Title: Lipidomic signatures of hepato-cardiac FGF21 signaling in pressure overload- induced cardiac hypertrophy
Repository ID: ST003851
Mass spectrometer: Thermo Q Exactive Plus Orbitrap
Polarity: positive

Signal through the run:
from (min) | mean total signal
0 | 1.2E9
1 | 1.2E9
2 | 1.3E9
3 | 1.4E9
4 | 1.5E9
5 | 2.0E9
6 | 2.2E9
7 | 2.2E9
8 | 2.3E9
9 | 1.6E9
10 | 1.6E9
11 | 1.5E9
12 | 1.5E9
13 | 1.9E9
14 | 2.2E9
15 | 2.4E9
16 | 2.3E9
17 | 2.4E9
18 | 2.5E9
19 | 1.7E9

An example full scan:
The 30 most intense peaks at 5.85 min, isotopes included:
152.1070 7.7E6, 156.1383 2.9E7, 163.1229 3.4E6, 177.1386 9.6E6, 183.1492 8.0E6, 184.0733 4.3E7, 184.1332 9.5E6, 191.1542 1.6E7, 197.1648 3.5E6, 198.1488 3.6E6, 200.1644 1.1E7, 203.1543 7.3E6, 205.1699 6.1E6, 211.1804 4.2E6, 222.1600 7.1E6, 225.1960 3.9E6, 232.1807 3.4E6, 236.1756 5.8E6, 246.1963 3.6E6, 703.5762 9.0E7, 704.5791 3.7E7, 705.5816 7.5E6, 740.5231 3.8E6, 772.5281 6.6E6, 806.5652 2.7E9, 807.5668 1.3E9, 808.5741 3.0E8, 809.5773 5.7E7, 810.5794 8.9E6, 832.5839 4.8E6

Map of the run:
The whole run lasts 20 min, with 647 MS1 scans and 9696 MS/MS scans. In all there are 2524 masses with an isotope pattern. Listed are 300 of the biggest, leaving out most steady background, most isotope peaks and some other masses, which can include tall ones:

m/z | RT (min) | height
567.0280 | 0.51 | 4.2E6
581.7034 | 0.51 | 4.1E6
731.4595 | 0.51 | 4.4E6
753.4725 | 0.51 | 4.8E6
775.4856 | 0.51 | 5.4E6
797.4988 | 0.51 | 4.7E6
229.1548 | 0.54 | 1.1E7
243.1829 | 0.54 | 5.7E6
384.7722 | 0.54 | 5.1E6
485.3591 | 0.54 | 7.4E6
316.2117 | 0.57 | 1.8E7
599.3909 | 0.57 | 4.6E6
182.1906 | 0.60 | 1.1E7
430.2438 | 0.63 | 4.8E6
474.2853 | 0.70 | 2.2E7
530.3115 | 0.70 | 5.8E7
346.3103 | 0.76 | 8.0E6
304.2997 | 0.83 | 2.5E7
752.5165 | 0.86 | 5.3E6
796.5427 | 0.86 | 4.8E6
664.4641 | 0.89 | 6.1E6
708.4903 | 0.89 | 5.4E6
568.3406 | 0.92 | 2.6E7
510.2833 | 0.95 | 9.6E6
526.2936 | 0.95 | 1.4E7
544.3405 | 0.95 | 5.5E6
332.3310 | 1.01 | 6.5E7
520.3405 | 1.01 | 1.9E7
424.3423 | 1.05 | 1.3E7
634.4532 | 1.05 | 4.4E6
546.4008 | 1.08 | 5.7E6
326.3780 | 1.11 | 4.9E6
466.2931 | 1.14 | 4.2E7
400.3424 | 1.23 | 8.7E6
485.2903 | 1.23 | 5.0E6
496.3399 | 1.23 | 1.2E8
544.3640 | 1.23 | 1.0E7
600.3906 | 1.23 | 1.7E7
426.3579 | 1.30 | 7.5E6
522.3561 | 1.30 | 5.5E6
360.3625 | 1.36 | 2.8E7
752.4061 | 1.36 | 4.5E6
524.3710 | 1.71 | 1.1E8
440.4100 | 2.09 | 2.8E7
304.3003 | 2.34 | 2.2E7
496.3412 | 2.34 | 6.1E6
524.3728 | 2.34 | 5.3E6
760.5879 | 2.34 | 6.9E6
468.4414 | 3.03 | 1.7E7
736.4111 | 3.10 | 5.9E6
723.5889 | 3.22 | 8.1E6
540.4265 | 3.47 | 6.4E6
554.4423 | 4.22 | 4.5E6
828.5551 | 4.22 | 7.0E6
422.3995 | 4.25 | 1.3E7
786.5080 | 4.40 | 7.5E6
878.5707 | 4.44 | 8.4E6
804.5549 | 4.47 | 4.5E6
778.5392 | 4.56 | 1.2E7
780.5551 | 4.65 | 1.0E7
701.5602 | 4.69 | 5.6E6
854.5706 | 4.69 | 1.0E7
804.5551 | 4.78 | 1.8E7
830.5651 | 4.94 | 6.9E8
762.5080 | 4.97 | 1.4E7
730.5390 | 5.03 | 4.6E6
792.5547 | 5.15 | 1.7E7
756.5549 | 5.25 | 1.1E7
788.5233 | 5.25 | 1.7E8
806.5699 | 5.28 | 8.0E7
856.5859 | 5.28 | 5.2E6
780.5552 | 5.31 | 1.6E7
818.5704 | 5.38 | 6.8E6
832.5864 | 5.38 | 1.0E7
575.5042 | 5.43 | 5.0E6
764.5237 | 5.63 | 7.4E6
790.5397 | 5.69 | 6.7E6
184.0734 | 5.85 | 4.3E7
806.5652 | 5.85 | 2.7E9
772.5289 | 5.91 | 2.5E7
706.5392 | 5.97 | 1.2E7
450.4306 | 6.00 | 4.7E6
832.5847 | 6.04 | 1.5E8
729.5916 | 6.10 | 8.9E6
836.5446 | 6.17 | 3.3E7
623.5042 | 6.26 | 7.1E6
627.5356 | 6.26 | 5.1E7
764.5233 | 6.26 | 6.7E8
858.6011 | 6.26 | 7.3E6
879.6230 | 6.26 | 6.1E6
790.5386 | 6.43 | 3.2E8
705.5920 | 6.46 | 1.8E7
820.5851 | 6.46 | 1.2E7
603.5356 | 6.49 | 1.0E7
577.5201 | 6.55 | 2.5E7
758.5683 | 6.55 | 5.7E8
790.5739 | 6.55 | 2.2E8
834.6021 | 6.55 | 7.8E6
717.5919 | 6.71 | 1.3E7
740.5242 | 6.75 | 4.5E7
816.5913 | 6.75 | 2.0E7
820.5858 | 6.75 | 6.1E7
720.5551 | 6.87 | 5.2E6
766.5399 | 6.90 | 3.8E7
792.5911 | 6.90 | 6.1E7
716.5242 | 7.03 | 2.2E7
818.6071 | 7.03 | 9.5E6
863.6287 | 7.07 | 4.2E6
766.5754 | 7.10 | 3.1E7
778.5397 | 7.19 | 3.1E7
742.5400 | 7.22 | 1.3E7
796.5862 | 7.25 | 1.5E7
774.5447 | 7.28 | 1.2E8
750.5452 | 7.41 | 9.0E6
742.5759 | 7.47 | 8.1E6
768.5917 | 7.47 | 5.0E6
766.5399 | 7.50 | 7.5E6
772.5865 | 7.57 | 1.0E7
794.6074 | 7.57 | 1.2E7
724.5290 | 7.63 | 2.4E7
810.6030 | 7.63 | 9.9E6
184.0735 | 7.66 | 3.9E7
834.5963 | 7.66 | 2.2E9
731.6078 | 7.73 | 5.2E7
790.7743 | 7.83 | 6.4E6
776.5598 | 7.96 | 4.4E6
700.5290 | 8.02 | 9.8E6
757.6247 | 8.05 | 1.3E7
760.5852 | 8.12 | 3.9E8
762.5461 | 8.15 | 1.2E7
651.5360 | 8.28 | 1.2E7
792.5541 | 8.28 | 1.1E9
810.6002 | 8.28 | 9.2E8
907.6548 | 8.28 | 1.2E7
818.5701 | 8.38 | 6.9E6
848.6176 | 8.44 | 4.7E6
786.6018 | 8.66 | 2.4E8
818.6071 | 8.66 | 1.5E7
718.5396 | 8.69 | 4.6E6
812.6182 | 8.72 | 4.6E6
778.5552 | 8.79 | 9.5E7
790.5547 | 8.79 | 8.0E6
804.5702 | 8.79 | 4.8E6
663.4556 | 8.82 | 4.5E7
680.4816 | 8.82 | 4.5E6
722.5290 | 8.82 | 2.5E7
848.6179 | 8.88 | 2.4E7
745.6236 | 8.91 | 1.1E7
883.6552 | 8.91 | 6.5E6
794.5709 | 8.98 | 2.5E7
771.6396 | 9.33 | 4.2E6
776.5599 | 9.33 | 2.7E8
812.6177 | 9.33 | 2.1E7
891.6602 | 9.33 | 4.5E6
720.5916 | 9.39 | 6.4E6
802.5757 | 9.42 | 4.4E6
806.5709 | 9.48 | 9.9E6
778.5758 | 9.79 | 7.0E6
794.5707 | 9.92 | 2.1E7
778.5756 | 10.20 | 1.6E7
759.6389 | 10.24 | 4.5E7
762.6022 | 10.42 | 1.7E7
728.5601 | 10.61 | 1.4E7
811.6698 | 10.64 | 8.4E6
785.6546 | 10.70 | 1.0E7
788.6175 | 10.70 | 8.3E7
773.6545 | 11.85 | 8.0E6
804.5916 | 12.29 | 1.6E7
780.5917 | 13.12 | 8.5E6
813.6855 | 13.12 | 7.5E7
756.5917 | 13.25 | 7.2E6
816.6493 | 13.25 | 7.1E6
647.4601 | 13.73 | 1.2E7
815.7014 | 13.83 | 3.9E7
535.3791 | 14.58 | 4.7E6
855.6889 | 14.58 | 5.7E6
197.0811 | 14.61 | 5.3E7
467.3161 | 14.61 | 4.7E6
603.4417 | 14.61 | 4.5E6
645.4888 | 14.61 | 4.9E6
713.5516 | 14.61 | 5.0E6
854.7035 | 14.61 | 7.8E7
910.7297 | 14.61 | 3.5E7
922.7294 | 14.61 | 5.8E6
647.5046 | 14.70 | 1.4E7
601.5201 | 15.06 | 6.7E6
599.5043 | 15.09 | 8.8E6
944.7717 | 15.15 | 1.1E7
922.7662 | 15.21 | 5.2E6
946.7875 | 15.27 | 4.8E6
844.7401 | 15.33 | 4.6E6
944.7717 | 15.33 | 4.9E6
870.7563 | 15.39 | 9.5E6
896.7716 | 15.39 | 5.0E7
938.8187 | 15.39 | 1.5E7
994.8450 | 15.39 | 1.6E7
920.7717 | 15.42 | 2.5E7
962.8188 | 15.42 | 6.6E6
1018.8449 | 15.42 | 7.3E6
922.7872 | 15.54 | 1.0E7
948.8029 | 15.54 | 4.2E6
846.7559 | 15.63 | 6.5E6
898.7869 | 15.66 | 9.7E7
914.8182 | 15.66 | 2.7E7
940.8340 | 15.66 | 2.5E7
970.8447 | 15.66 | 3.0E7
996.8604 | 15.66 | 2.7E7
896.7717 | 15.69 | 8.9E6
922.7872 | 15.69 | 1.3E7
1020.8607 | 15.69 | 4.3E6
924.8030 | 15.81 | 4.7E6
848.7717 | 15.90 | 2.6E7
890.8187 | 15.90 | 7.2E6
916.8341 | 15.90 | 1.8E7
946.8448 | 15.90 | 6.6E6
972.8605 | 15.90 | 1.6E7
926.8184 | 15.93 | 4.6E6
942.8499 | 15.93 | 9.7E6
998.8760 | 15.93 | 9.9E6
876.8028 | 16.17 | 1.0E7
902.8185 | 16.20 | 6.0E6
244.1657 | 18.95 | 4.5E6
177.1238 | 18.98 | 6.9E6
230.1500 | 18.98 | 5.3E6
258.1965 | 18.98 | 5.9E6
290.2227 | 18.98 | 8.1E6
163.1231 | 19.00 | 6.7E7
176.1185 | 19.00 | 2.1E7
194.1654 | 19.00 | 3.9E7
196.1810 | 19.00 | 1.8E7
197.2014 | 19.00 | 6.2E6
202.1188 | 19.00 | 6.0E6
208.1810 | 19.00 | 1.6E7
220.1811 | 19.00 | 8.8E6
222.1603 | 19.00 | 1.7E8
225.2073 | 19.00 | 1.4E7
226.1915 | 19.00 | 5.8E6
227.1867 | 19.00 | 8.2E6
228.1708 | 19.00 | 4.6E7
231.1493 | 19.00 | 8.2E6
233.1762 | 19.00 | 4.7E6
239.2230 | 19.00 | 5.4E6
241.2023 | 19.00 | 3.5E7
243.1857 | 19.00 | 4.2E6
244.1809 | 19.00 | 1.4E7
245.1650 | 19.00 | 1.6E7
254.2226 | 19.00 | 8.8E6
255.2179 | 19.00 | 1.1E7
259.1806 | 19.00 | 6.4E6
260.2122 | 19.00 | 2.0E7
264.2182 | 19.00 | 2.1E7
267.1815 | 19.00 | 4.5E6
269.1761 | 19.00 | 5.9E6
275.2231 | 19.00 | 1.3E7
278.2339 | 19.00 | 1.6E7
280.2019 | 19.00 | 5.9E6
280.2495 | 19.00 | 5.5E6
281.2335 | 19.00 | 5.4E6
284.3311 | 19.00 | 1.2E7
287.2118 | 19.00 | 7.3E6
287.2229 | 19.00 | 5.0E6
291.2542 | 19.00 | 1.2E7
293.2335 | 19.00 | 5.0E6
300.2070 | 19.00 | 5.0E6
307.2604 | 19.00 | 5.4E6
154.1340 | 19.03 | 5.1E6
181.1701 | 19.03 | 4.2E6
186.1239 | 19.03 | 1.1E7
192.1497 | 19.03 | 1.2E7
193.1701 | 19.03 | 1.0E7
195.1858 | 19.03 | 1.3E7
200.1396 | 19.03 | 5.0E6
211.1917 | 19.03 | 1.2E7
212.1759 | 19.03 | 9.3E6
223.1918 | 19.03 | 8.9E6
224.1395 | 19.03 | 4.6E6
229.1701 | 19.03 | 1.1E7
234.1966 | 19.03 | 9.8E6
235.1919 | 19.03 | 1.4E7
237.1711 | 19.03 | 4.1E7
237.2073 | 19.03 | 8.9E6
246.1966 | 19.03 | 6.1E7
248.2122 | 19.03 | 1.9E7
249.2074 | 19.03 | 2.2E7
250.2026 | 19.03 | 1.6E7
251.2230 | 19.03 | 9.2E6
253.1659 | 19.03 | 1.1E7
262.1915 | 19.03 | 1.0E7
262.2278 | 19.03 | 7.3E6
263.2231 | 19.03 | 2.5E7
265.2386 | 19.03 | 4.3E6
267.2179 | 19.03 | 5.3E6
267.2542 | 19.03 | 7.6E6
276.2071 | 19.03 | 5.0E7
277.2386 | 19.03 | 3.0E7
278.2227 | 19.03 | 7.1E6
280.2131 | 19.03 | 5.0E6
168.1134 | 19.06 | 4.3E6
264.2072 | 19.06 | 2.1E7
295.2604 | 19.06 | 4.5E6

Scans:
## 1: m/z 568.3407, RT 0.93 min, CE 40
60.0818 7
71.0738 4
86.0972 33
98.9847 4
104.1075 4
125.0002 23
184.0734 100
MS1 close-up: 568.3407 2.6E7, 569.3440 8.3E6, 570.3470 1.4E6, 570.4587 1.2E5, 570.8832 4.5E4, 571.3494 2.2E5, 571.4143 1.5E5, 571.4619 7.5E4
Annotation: [M+H]+ of LPC 22:6, C30H50NO7P (rule-based lipid annotation).
Assigned peaks: 60.0818: C3H10N+; 86.0972: C5H12N+; 125.0002: C2H6O4P+; 184.0734: C5H15NO4P+

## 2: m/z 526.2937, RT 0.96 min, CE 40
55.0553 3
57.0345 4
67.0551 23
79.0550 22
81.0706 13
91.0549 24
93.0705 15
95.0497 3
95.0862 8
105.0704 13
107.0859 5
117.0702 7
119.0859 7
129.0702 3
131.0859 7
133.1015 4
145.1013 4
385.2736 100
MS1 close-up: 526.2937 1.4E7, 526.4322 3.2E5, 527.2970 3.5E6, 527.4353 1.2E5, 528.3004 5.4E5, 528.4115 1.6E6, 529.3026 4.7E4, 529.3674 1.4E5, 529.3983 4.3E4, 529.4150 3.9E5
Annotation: [M+H]+ of LPE 22:6, C27H44NO7P (rule-based lipid annotation).
Assigned peaks: 67.0551: C5H7+; 79.0550: C6H7+; 81.0706: C6H9+; 91.0549: C7H7+; 93.0705: C7H9+; 95.0862: C7H11+; 105.0704: C8H9+; 107.0859: C8H11+; 117.0702: C9H9+; 119.0859: C9H11+; 131.0859: C10H11+; 133.1015: C10H13+

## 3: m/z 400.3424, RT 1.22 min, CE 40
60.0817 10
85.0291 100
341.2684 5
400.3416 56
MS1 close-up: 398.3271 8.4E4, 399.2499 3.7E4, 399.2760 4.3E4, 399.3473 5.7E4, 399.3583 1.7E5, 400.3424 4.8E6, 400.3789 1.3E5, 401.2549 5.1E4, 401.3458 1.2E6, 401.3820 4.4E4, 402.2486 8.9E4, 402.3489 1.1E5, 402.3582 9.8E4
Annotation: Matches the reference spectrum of CAR 16:0: C23H46NO4, ion [M]+.
Assigned peaks: 60.0817: C3H10N+; 85.0291: C4H5O2+; 400.3416: C23H46NO4+ (precursor)

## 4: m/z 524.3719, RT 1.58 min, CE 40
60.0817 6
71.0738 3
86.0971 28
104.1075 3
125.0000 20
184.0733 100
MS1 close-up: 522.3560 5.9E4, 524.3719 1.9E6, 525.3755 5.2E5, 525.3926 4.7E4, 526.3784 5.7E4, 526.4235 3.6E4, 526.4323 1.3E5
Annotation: [M+H]+ of LPC 18:0, C26H54NO7P (rule-based lipid annotation). Branching and the place of the chain on the backbone are not determined.
Assigned peaks: 60.0817: C3H10N+; 86.0971: C5H12N+; 125.0000: C2H6O4P+

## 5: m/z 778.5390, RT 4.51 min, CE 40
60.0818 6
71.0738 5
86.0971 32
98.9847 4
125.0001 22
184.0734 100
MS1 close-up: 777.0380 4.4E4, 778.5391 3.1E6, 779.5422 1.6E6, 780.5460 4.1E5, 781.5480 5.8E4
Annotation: [M+H]+ of PC 36:6, C44H76NO8P (rule-based lipid annotation).
Assigned peaks: 60.0818: C3H10N+; 86.0971: C5H12N+; 98.9847: H4O4P+; 125.0001: C2H6O4P+; 184.0734: C5H15NO4P+

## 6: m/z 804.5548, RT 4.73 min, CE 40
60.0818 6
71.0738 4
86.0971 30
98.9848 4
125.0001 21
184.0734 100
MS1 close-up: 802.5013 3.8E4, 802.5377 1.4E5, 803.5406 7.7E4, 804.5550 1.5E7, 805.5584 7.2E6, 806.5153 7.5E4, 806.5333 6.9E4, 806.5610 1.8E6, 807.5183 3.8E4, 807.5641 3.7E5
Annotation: PC 38:7, C46H78NO8P, [M+H]+; phosphatidylcholine by its class-specific fragments. Sum composition; the individual chains are not resolved.
Assigned peaks: 60.0818: C3H10N+; 86.0971: C5H12N+; 125.0001: C2H6O4P+; 184.0734: C5H15NO4P+

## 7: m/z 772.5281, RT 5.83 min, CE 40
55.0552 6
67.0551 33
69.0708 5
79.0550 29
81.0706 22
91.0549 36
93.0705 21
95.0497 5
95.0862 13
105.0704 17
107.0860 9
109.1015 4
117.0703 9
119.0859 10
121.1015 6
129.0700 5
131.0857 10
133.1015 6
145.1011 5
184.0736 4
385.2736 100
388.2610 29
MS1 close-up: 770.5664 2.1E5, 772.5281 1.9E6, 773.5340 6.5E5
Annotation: C45H74NO7P, [M+H]+: PE O-40:9 or an isomer (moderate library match).
Assigned peaks: 79.0550: C6H7+; 81.0706: C6H9+; 91.0549: C7H7+; 93.0705: C7H9+; 95.0862: C7H11+; 105.0704: C8H9+; 107.0860: C8H11+; 109.1015: C8H13+; 117.0703: C9H9+; 119.0859: C9H11+; 121.1015: C9H13+; 131.0857: C10H11+; 133.1015: C10H13+; 184.0736: C5H15NO4P+; 385.2736: C18H42O6P+

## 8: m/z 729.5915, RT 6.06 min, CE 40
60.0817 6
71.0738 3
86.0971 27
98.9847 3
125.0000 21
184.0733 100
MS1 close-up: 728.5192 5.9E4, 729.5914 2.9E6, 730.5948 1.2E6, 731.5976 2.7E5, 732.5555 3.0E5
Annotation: Fragments are those of a sphingomyelin. Mass fits SM 36:2;O2, C41H81N2O6P, as [M+H]+.
Assigned peaks: 60.0817: C3H10N+; 86.0971: C5H12N+; 125.0000: C2H6O4P+

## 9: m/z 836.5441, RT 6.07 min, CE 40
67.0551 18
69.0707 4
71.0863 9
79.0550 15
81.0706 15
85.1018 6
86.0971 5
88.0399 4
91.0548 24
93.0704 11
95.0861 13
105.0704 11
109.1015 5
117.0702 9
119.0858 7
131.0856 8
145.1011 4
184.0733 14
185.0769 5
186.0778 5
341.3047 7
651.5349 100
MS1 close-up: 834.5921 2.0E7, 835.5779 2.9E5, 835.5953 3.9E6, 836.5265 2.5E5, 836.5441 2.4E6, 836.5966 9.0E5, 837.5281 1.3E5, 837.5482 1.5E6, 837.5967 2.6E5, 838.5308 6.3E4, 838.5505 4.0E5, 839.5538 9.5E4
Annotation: Level 3: PS 40:6 | C46H78NO10P | [M+H]+. Sum composition; the individual chains are not resolved.
Assigned peaks: 67.0551: C5H7+; 69.0707: C5H9+; 71.0863: C5H11+; 79.0550: C6H7+; 81.0706: C6H9+; 85.1018: C6H13+; 88.0399: C3H6NO2+; 91.0548: C7H7+; 93.0704: C7H9+; 95.0861: C7H11+; 105.0704: C8H9+; 109.1015: C8H13+; 117.0702: C9H9+; 119.0858: C9H11+; 131.0856: C10H11+; 145.1011: C11H13+; 186.0778: C8H12NO4+

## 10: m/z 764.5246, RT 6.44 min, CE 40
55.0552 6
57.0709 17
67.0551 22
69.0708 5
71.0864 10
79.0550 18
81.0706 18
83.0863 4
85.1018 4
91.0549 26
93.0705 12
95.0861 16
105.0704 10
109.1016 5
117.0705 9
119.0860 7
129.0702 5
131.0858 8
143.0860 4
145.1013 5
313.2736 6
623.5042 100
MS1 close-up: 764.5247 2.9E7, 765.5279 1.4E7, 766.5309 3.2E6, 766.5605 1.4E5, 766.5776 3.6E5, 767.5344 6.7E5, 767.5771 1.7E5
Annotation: phosphatidylethanolamine; PE 38:6; C43H74NO8P; [M+H]+.
Assigned peaks: 55.0552: C4H7+; 57.0709: C4H9+; 67.0551: C5H7+; 69.0708: C5H9+; 71.0864: C5H11+; 79.0550: C6H7+; 81.0706: C6H9+; 83.0863: C6H11+; 85.1018: C6H13+; 91.0549: C7H7+; 93.0705: C7H9+; 95.0861: C7H11+; 105.0704: C8H9+; 109.1016: C8H13+; 117.0705: C9H9+; 119.0860: C9H11+; 129.0702: C10H9+; 131.0858: C10H11+; 145.1013: C11H13+

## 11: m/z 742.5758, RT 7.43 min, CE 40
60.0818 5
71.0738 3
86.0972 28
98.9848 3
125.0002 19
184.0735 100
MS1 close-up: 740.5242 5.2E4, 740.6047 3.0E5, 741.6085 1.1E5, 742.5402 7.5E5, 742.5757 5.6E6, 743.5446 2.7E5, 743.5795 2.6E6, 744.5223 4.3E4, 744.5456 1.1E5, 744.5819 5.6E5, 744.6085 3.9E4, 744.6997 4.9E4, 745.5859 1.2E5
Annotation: ether phosphatidylcholine; PC O-34:3; C42H80NO7P; [M+H]+.
Assigned peaks: 60.0818: C3H10N+; 86.0972: C5H12N+; 125.0002: C2H6O4P+; 184.0735: C5H15NO4P+

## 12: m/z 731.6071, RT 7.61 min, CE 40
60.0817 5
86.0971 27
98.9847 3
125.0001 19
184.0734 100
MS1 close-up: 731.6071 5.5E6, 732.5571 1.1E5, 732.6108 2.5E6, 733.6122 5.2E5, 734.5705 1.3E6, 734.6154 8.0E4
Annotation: Lipid: SM 36:1;O2 (C41H83N2O6P, [M+H]+).
Assigned peaks: 60.0817: C3H10N+; 86.0971: C5H12N+; 125.0001: C2H6O4P+; 184.0734: C5H15NO4P+

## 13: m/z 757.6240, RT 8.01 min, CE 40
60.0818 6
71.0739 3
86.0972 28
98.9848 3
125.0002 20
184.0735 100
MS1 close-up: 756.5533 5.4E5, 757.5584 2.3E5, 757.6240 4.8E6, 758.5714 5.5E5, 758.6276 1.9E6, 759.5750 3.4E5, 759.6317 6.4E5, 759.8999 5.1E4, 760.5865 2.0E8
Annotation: sphingomyelin; SM 38:2;O2; C43H85N2O6P; [M+H]+.
Assigned peaks: 60.0818: C3H10N+; 86.0972: C5H12N+; 125.0002: C2H6O4P+; 184.0735: C5H15NO4P+

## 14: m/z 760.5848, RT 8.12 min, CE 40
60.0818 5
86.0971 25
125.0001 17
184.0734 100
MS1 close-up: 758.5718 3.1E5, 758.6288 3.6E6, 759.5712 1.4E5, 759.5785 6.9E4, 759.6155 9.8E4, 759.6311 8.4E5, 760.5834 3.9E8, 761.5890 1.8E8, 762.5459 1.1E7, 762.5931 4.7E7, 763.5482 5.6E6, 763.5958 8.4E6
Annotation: phosphatidylcholine; PC 34:1; C42H82NO8P; [M+H]+.
Assigned peaks: 60.0818: C3H10N+; 86.0971: C5H12N+; 125.0001: C2H6O4P+; 184.0734: C5H15NO4P+

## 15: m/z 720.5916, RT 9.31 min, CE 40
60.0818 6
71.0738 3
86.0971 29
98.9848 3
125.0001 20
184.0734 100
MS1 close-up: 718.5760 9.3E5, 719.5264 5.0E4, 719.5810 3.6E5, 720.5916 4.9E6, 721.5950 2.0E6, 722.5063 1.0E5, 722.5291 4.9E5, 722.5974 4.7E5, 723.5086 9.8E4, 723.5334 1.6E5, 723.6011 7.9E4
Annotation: ether phosphatidylcholine; PC O-32:0; C40H82NO7P; [M+H]+.
Assigned peaks: 60.0818: C3H10N+; 86.0971: C5H12N+; 125.0001: C2H6O4P+; 184.0734: C5H15NO4P+

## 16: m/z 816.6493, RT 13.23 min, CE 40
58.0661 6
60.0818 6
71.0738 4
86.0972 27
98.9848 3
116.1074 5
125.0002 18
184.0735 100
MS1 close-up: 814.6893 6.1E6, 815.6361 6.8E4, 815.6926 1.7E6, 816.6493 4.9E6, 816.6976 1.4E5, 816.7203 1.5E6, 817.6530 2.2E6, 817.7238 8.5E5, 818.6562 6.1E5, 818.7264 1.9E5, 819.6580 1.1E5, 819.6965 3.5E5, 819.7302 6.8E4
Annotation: PC 38:1, C46H90NO8P, [M+H]+; phosphatidylcholine by its class-specific fragments. Sum composition; the individual chains are not resolved.
Assigned peaks: 58.0661: C3H8N+; 60.0818: C3H10N+; 86.0972: C5H12N+; 116.1074: C6H14NO+; 125.0002: C2H6O4P+; 184.0735: C5H15NO4P+

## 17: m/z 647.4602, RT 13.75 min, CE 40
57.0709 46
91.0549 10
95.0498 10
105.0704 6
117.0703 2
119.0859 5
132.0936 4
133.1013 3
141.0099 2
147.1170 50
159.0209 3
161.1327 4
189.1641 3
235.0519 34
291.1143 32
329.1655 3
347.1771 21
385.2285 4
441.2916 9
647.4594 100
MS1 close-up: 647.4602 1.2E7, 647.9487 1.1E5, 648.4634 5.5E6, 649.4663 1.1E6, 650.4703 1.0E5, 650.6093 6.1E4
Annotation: [M+H]+ of C42H63O3P; best candidate, uncertain: Irgafos 168, CC(C)(C)c1ccc(OP(Oc2ccc(C(C)(C)C)cc2C(C)(C)C)Oc2ccc(C(C)(C)C)cc2C(C)(C)C)c(C(C)(C)C)c1.
Assigned peaks: 57.0709: C4H9+; 91.0549: C7H7+; 105.0704: C8H9+; 119.0859: C9H11+; 133.1013: C10H13+; 147.1170: C11H15+; 159.0209: C6H8O3P+; 161.1327: C12H17+; 189.1641: C14H21+; 647.4594: C42H64O3P+ (precursor)
Candidates for C42H63O3P [M+H]+, with the chance of each: 51% Irgafos 168, CC(C)(C)c1ccc(OP(Oc2ccc(C(C)(C)C)cc2C(C)(C)C)Oc2ccc(C(C)(C)C)cc2C(C)(C)C)c(C(C)(C)C)c1; 7% tris(3,5-ditert-butylphenyl) phosphite, CC(C)(C)c1cc(OP(Oc2cc(C(C)(C)C)cc(C(C)(C)C)c2)Oc2cc(C(C)(C)C)cc(C(C)(C)C)c2)cc(C(C)(C)C)c1; 42% other

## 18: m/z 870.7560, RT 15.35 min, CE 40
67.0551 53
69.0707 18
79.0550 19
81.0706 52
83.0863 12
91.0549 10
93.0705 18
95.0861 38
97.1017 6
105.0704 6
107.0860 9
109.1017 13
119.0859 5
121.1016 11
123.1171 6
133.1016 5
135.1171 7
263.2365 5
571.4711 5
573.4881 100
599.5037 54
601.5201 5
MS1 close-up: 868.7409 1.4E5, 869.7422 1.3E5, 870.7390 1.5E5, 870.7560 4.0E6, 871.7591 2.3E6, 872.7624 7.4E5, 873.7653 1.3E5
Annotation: [M+NH4]+ of TG 52:5, C55H96O6 (rule-based lipid annotation). Only the total of carbons and double bonds is known.
Assigned peaks: 67.0551: C5H7+; 69.0707: C5H9+; 79.0550: C6H7+; 81.0706: C6H9+; 83.0863: C6H11+; 91.0549: C7H7+; 93.0705: C7H9+; 95.0861: C7H11+; 97.1017: C7H13+; 105.0704: C8H9+; 107.0860: C8H11+; 109.1017: C8H13+; 119.0859: C9H11+; 121.1016: C9H13+; 123.1171: C9H15+; 133.1016: C10H13+; 135.1171: C10H15+; 601.5201: C39H69O4+

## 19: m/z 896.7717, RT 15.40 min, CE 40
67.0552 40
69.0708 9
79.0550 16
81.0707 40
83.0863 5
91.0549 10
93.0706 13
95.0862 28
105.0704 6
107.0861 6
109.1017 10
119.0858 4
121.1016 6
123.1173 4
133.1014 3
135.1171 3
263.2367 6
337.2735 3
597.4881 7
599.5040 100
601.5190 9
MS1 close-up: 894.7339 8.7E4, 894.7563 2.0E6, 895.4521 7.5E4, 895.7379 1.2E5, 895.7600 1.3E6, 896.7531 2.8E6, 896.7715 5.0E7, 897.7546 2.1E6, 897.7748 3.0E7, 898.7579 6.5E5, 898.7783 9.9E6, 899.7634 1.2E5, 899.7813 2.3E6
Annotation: triacylglycerol; TG 54:6; C57H98O6; [M+NH4]+.
Assigned peaks: 67.0552: C5H7+; 69.0708: C5H9+; 79.0550: C6H7+; 81.0707: C6H9+; 83.0863: C6H11+; 91.0549: C7H7+; 93.0706: C7H9+; 95.0862: C7H11+; 105.0704: C8H9+; 107.0861: C8H11+; 109.1017: C8H13+; 119.0858: C9H11+; 121.1016: C9H13+; 123.1173: C9H15+; 599.5040: C39H67O4+

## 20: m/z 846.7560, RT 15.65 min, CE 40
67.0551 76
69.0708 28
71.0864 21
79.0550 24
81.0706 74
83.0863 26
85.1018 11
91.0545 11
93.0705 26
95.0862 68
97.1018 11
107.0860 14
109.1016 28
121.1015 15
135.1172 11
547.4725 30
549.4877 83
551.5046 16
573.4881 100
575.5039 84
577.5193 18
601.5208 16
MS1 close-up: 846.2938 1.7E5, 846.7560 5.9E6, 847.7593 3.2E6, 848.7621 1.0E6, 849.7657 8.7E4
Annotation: Lipid: TG 50:3 (C53H96O6, [M+NH4]+). Only the total of carbons and double bonds is known.
Assigned peaks: 67.0551: C5H7+; 69.0708: C5H9+; 71.0864: C5H11+; 79.0550: C6H7+; 81.0706: C6H9+; 83.0863: C6H11+; 85.1018: C6H13+; 91.0545: C7H7+; 93.0705: C7H9+; 95.0862: C7H11+; 97.1018: C7H13+; 107.0860: C8H11+; 109.1016: C8H13+; 121.1015: C9H13+; 135.1172: C10H15+; 551.5046: C35H67O4+; 601.5208: C39H69O4+

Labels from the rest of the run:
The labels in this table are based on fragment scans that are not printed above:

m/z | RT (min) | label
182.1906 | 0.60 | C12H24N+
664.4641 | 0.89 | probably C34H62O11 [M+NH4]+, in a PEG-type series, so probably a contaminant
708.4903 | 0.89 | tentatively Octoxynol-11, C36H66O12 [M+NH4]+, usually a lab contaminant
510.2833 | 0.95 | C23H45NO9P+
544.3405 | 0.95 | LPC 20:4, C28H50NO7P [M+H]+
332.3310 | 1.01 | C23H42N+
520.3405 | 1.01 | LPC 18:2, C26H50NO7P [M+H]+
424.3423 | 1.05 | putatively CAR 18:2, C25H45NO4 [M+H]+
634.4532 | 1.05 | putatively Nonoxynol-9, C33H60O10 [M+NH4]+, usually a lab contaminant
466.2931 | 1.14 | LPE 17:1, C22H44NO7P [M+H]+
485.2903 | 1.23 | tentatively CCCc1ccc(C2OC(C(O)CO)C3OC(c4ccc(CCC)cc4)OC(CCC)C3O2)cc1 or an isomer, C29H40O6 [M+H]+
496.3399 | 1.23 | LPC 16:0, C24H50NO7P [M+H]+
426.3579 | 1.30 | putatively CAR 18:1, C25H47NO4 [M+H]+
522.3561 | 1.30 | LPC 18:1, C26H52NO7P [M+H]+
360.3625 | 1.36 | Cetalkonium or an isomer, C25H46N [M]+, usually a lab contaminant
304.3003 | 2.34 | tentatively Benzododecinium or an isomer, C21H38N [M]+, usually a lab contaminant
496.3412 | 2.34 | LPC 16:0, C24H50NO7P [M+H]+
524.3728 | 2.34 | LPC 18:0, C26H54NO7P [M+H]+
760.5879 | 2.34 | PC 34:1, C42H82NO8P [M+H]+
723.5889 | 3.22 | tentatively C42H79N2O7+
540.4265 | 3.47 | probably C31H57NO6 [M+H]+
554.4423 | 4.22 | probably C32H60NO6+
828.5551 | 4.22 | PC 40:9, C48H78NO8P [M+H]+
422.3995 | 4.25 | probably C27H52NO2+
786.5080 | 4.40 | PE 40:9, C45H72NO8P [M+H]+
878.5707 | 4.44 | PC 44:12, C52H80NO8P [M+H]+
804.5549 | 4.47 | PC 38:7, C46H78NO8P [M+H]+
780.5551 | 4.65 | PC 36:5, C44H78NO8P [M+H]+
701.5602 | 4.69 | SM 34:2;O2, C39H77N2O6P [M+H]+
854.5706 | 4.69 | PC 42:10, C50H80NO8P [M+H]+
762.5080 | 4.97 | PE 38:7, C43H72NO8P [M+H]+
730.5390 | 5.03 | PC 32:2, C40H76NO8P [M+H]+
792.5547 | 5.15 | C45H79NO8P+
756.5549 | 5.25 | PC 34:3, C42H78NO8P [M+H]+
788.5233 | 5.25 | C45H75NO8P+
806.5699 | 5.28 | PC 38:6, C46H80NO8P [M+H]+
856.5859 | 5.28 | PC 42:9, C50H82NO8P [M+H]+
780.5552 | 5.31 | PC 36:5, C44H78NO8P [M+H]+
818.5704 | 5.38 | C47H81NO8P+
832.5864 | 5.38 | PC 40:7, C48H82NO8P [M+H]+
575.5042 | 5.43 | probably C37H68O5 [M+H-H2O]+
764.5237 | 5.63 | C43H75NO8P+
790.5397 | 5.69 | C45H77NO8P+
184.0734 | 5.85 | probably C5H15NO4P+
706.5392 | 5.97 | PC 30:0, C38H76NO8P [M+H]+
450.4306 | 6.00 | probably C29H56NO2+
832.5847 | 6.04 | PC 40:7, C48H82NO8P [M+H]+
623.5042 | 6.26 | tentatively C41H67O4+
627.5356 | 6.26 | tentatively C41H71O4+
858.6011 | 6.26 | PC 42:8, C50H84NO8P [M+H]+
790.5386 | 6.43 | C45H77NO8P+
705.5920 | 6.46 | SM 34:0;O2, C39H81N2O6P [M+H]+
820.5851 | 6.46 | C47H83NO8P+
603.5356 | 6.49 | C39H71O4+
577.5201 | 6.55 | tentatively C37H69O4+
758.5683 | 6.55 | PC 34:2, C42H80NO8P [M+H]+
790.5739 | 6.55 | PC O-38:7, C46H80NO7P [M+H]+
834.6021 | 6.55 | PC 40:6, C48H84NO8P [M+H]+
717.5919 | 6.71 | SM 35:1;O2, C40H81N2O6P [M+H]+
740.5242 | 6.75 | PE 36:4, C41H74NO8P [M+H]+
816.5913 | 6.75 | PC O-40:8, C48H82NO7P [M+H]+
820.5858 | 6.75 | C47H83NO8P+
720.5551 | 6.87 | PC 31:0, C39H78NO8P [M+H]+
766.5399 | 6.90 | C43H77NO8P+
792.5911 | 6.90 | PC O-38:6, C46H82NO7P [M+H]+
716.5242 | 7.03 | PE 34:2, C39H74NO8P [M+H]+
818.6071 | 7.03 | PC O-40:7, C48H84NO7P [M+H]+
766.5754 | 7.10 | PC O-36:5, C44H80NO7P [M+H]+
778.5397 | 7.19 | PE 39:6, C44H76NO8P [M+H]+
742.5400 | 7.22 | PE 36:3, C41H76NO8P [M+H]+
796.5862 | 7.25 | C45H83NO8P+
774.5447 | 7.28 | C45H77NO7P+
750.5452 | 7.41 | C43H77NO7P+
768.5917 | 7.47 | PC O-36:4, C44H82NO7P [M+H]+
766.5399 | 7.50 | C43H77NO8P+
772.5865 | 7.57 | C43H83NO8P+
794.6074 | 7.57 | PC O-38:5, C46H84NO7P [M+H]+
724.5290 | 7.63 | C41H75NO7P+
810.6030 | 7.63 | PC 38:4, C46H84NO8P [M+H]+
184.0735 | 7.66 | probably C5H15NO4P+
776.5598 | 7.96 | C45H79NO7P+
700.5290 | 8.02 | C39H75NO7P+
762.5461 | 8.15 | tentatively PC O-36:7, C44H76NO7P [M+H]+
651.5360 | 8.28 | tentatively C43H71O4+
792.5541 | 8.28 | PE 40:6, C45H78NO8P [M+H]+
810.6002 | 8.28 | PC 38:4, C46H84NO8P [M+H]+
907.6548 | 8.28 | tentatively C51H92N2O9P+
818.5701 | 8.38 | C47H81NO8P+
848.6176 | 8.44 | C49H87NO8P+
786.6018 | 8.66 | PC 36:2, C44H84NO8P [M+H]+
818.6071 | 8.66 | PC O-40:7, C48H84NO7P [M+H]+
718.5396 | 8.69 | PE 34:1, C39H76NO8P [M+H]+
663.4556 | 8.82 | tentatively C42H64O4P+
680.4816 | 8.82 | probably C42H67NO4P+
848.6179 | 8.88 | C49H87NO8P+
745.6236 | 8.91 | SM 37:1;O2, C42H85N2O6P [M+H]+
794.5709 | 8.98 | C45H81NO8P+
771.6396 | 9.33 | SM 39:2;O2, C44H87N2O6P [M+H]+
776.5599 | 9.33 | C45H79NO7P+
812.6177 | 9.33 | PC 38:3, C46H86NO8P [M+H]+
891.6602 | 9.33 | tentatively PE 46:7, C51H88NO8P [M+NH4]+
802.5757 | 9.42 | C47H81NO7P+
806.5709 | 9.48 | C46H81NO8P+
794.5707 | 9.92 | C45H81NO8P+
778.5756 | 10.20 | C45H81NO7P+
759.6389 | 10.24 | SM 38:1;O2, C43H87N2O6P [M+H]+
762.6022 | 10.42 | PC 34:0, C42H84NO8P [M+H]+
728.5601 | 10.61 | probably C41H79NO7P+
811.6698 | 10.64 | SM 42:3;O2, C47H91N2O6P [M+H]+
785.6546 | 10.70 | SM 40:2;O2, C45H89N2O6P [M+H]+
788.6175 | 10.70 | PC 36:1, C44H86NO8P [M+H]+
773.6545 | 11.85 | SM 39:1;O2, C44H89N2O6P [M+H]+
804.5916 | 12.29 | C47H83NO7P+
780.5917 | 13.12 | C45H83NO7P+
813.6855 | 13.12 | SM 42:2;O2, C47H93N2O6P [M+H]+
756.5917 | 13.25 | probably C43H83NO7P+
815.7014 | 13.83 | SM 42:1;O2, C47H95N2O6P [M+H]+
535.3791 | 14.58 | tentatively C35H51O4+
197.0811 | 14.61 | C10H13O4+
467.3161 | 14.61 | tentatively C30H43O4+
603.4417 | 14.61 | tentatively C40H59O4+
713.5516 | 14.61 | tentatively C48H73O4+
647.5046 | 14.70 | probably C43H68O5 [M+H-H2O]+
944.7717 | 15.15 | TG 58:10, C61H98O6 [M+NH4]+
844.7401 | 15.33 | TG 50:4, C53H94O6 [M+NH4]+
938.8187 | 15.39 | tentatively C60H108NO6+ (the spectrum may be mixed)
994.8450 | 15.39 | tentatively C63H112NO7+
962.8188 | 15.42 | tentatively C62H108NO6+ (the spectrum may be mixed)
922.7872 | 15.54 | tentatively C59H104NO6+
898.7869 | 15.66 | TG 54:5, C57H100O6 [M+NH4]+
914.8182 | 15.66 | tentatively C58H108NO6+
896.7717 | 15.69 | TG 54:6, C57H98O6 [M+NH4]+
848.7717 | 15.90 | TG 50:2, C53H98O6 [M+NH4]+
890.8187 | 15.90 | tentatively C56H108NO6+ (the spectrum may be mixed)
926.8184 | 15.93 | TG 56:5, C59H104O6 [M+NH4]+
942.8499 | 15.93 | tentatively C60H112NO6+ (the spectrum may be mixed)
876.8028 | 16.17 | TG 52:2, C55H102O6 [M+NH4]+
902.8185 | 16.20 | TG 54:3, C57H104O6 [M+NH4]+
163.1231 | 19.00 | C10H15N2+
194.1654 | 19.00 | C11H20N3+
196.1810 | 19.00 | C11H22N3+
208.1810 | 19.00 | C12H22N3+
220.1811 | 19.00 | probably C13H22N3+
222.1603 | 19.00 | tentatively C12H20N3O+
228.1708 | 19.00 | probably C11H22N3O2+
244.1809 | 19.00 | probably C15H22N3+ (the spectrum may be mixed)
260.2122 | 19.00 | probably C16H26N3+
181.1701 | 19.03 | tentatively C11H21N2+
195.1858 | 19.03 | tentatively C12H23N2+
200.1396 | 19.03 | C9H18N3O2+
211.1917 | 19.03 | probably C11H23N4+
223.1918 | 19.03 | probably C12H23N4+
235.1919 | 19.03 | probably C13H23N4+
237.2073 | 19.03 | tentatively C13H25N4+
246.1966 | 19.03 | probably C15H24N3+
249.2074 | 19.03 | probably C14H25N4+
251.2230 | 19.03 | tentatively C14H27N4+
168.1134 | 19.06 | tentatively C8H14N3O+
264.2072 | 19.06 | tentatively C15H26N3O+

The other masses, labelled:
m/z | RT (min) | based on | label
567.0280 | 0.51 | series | probably an ethoxylated polymer, one of a series with steps of C2H4O
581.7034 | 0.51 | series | probably an ethoxylated polymer, one of a series with steps of C2H4O
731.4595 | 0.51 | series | probably an ethoxylated polymer, one of a series with steps of C2H4O
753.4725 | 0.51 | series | probably an ethoxylated polymer, one of a series with steps of C2H4O
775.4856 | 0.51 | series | probably an ethoxylated polymer, one of a series with steps of C2H4O
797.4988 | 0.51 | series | probably an ethoxylated polymer, one of a series with steps of C2H4O
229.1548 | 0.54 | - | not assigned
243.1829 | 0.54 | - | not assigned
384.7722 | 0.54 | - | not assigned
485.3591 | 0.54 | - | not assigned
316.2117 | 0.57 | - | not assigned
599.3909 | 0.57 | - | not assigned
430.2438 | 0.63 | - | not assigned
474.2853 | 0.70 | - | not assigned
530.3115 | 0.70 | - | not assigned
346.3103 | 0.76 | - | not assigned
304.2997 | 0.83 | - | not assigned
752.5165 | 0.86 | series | probably an ethoxylated polymer, one of a series with steps of C2H4O
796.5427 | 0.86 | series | probably an ethoxylated polymer, one of a series with steps of C2H4O
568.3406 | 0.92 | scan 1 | LPC 22:6, C30H50NO7P [M+H]+
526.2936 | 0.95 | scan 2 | LPE 22:6, C27H44NO7P [M+H]+
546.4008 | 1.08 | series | probably an ethoxylated polymer, one of a series with steps of C2H4O
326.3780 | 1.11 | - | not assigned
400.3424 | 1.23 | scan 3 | putatively CAR 16:0, C23H46NO4 [M]+
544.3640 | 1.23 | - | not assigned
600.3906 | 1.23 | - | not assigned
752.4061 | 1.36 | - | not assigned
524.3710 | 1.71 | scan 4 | LPC 18:0, C26H54NO7P [M+H]+
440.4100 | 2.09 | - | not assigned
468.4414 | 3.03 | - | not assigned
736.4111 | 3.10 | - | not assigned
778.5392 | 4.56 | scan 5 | PC 36:6, C44H76NO8P [M+H]+
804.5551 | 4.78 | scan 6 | PC 38:7, C46H78NO8P [M+H]+
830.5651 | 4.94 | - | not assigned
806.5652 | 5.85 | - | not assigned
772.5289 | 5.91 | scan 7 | tentatively PE O-40:9 or an isomer, C45H74NO7P [M+H]+
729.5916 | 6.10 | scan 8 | SM 36:2;O2, C41H81N2O6P [M+H]+
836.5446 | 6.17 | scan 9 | PS 40:6, C46H78NO10P [M+H]+
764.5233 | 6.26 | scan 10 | PE 38:6, C43H74NO8P [M+H]+
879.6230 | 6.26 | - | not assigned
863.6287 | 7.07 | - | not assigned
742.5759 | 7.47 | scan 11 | PC O-34:3, C42H80NO7P [M+H]+
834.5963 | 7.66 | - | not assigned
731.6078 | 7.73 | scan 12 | SM 36:1;O2, C41H83N2O6P [M+H]+
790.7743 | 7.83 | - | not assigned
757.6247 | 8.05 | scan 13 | SM 38:2;O2, C43H85N2O6P [M+H]+
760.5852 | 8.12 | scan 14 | PC 34:1, C42H82NO8P [M+H]+
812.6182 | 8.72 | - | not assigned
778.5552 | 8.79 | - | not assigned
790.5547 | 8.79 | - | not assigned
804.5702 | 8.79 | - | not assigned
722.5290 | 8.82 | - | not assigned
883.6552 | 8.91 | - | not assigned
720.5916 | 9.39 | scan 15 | PC O-32:0, C40H82NO7P [M+H]+
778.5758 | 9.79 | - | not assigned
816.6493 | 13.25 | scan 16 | PC 38:1, C46H90NO8P [M+H]+
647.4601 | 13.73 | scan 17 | tentatively Irgafos 168, C42H63O3P [M+H]+, usually a lab contaminant
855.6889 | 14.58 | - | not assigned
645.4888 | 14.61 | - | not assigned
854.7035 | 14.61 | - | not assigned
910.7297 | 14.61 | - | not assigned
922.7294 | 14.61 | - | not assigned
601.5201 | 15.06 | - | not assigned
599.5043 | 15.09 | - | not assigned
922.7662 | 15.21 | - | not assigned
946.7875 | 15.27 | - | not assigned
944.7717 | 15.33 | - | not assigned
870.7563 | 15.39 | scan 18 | TG 52:5, C55H96O6 [M+NH4]+
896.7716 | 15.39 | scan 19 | TG 54:6, C57H98O6 [M+NH4]+
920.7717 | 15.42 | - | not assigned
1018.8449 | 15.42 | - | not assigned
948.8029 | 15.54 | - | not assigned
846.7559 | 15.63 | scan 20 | TG 50:3, C53H96O6 [M+NH4]+
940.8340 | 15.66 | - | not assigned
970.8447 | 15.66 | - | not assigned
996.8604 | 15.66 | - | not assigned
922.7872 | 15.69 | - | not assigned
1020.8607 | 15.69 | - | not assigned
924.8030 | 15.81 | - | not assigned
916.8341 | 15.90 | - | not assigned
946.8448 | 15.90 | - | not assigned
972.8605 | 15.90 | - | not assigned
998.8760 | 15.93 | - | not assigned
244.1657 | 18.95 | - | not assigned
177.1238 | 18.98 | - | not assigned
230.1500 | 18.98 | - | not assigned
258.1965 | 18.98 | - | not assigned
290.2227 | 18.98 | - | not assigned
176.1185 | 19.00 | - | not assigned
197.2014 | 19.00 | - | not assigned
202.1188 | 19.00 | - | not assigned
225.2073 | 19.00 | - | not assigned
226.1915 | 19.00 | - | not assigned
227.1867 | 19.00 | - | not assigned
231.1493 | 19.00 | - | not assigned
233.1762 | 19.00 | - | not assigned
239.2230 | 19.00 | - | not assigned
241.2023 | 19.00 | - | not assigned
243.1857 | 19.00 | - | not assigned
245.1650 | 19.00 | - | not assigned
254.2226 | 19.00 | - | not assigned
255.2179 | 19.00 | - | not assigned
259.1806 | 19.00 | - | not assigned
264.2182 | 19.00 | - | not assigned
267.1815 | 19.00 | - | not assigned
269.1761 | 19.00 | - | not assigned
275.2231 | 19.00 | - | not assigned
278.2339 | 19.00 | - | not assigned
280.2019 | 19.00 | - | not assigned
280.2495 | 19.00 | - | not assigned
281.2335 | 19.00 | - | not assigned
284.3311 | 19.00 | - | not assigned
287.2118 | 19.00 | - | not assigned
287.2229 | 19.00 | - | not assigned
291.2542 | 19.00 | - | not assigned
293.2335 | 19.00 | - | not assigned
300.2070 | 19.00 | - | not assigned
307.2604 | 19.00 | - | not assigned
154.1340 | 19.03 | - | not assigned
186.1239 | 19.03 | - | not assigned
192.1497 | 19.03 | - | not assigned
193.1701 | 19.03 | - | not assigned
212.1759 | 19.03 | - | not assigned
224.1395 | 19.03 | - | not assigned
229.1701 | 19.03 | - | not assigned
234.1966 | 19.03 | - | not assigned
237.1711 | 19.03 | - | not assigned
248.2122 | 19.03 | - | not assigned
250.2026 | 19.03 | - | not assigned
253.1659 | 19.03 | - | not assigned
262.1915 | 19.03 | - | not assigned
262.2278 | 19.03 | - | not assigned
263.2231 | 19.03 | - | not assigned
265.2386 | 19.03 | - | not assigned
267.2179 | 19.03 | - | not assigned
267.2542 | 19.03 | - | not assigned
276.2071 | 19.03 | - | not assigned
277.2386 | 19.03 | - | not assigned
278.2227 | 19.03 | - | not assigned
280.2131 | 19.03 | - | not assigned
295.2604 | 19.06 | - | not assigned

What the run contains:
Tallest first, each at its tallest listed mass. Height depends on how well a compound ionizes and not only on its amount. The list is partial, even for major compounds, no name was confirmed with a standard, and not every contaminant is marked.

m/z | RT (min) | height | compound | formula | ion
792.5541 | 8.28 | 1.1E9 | PE 40:6 | C45H78NO8P | [M+H]+
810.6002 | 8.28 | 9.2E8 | PC 38:4 | C46H84NO8P | [M+H]+
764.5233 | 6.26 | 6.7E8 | PE 38:6 | C43H74NO8P | [M+H]+
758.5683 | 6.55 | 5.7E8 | PC 34:2 | C42H80NO8P | [M+H]+
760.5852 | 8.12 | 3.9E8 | PC 34:1 | C42H82NO8P | [M+H]+
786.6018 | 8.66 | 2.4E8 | PC 36:2 | C44H84NO8P | [M+H]+
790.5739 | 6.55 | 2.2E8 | PC O-38:7 | C46H80NO7P | [M+H]+
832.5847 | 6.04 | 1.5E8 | PC 40:7 | C48H82NO8P | [M+H]+
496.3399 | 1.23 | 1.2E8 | LPC 16:0 | C24H50NO7P | [M+H]+
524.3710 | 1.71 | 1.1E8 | LPC 18:0 | C26H54NO7P | [M+H]+
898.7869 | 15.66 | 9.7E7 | TG 54:5 | C57H100O6 | [M+NH4]+
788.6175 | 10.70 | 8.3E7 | PC 36:1 | C44H86NO8P | [M+H]+
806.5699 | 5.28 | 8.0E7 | PC 38:6 | C46H80NO8P | [M+H]+
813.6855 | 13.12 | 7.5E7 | SM 42:2;O2 | C47H93N2O6P | [M+H]+
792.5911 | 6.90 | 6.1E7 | PC O-38:6 | C46H82NO7P | [M+H]+
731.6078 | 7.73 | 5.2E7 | SM 36:1;O2 | C41H83N2O6P | [M+H]+
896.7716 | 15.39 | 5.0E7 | TG 54:6 | C57H98O6 | [M+NH4]+
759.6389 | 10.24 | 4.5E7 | SM 38:1;O2 | C43H87N2O6P | [M+H]+
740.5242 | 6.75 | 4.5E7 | PE 36:4 | C41H74NO8P | [M+H]+
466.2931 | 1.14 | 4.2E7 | LPE 17:1 | C22H44NO7P | [M+H]+
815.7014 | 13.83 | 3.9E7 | SM 42:1;O2 | C47H95N2O6P | [M+H]+
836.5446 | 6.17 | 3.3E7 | PS 40:6 | C46H78NO10P | [M+H]+
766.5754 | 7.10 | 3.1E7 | PC O-36:5 | C44H80NO7P | [M+H]+
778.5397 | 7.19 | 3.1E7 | PE 39:6 | C44H76NO8P | [M+H]+
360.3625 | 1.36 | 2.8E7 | Cetalkonium or an isomer, usually a lab contaminant | C25H46N | [M]+
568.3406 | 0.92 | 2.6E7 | LPC 22:6 | C30H50NO7P | [M+H]+
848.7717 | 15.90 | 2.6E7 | TG 50:2 | C53H98O6 | [M+NH4]+
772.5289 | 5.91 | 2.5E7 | tentatively PE O-40:9 or an isomer | C45H74NO7P | [M+H]+
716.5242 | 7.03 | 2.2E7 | PE 34:2 | C39H74NO8P | [M+H]+
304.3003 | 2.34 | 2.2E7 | tentatively Benzododecinium or an isomer, usually a lab contaminant | C21H38N | [M]+
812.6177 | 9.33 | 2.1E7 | PC 38:3 | C46H86NO8P | [M+H]+
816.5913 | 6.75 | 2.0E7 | PC O-40:8 | C48H82NO7P | [M+H]+
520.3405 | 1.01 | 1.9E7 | LPC 18:2 | C26H50NO7P | [M+H]+
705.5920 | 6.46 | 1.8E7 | SM 34:0;O2 | C39H81N2O6P | [M+H]+
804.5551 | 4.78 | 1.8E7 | PC 38:7 | C46H78NO8P | [M+H]+
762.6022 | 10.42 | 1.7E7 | PC 34:0 | C42H84NO8P | [M+H]+
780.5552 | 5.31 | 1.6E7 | PC 36:5 | C44H78NO8P | [M+H]+
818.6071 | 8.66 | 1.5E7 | PC O-40:7 | C48H84NO7P | [M+H]+
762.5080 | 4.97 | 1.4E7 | PE 38:7 | C43H72NO8P | [M+H]+
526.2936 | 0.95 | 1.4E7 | LPE 22:6 | C27H44NO7P | [M+H]+
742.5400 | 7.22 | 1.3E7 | PE 36:3 | C41H76NO8P | [M+H]+
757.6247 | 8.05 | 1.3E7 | SM 38:2;O2 | C43H85N2O6P | [M+H]+
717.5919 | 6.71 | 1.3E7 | SM 35:1;O2 | C40H81N2O6P | [M+H]+
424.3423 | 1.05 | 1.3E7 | putatively CAR 18:2 | C25H45NO4 | [M+H]+
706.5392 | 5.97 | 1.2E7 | PC 30:0 | C38H76NO8P | [M+H]+
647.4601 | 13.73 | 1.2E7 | tentatively Irgafos 168, usually a lab contaminant | C42H63O3P | [M+H]+
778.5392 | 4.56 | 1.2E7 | PC 36:6 | C44H76NO8P | [M+H]+
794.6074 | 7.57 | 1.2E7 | PC O-38:5 | C46H84NO7P | [M+H]+
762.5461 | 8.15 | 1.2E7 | tentatively PC O-36:7 | C44H76NO7P | [M+H]+
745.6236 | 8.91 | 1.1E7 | SM 37:1;O2 | C42H85N2O6P | [M+H]+
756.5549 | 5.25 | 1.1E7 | PC 34:3 | C42H78NO8P | [M+H]+
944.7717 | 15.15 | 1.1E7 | TG 58:10 | C61H98O6 | [M+NH4]+
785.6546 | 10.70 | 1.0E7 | SM 40:2;O2 | C45H89N2O6P | [M+H]+
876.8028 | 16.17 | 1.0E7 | TG 52:2 | C55H102O6 | [M+NH4]+
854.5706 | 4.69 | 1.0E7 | PC 42:10 | C50H80NO8P | [M+H]+
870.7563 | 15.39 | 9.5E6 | TG 52:5 | C55H96O6 | [M+NH4]+
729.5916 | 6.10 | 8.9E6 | SM 36:2;O2 | C41H81N2O6P | [M+H]+
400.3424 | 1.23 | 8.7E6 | putatively CAR 16:0 | C23H46NO4 | [M]+
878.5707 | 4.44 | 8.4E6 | PC 44:12 | C52H80NO8P | [M+H]+
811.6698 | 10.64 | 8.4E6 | SM 42:3;O2 | C47H91N2O6P | [M+H]+
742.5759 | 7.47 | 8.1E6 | PC O-34:3 | C42H80NO7P | [M+H]+
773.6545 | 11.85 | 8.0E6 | SM 39:1;O2 | C44H89N2O6P | [M+H]+
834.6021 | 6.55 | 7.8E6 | PC 40:6 | C48H84NO8P | [M+H]+
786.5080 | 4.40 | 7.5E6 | PE 40:9 | C45H72NO8P | [M+H]+
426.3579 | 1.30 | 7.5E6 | putatively CAR 18:1 | C25H47NO4 | [M+H]+
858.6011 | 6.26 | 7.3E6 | PC 42:8 | C50H84NO8P | [M+H]+
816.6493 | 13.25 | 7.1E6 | PC 38:1 | C46H90NO8P | [M+H]+
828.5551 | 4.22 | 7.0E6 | PC 40:9 | C48H78NO8P | [M+H]+
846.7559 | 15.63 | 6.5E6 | TG 50:3 | C53H96O6 | [M+NH4]+
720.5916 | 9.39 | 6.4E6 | PC O-32:0 | C40H82NO7P | [M+H]+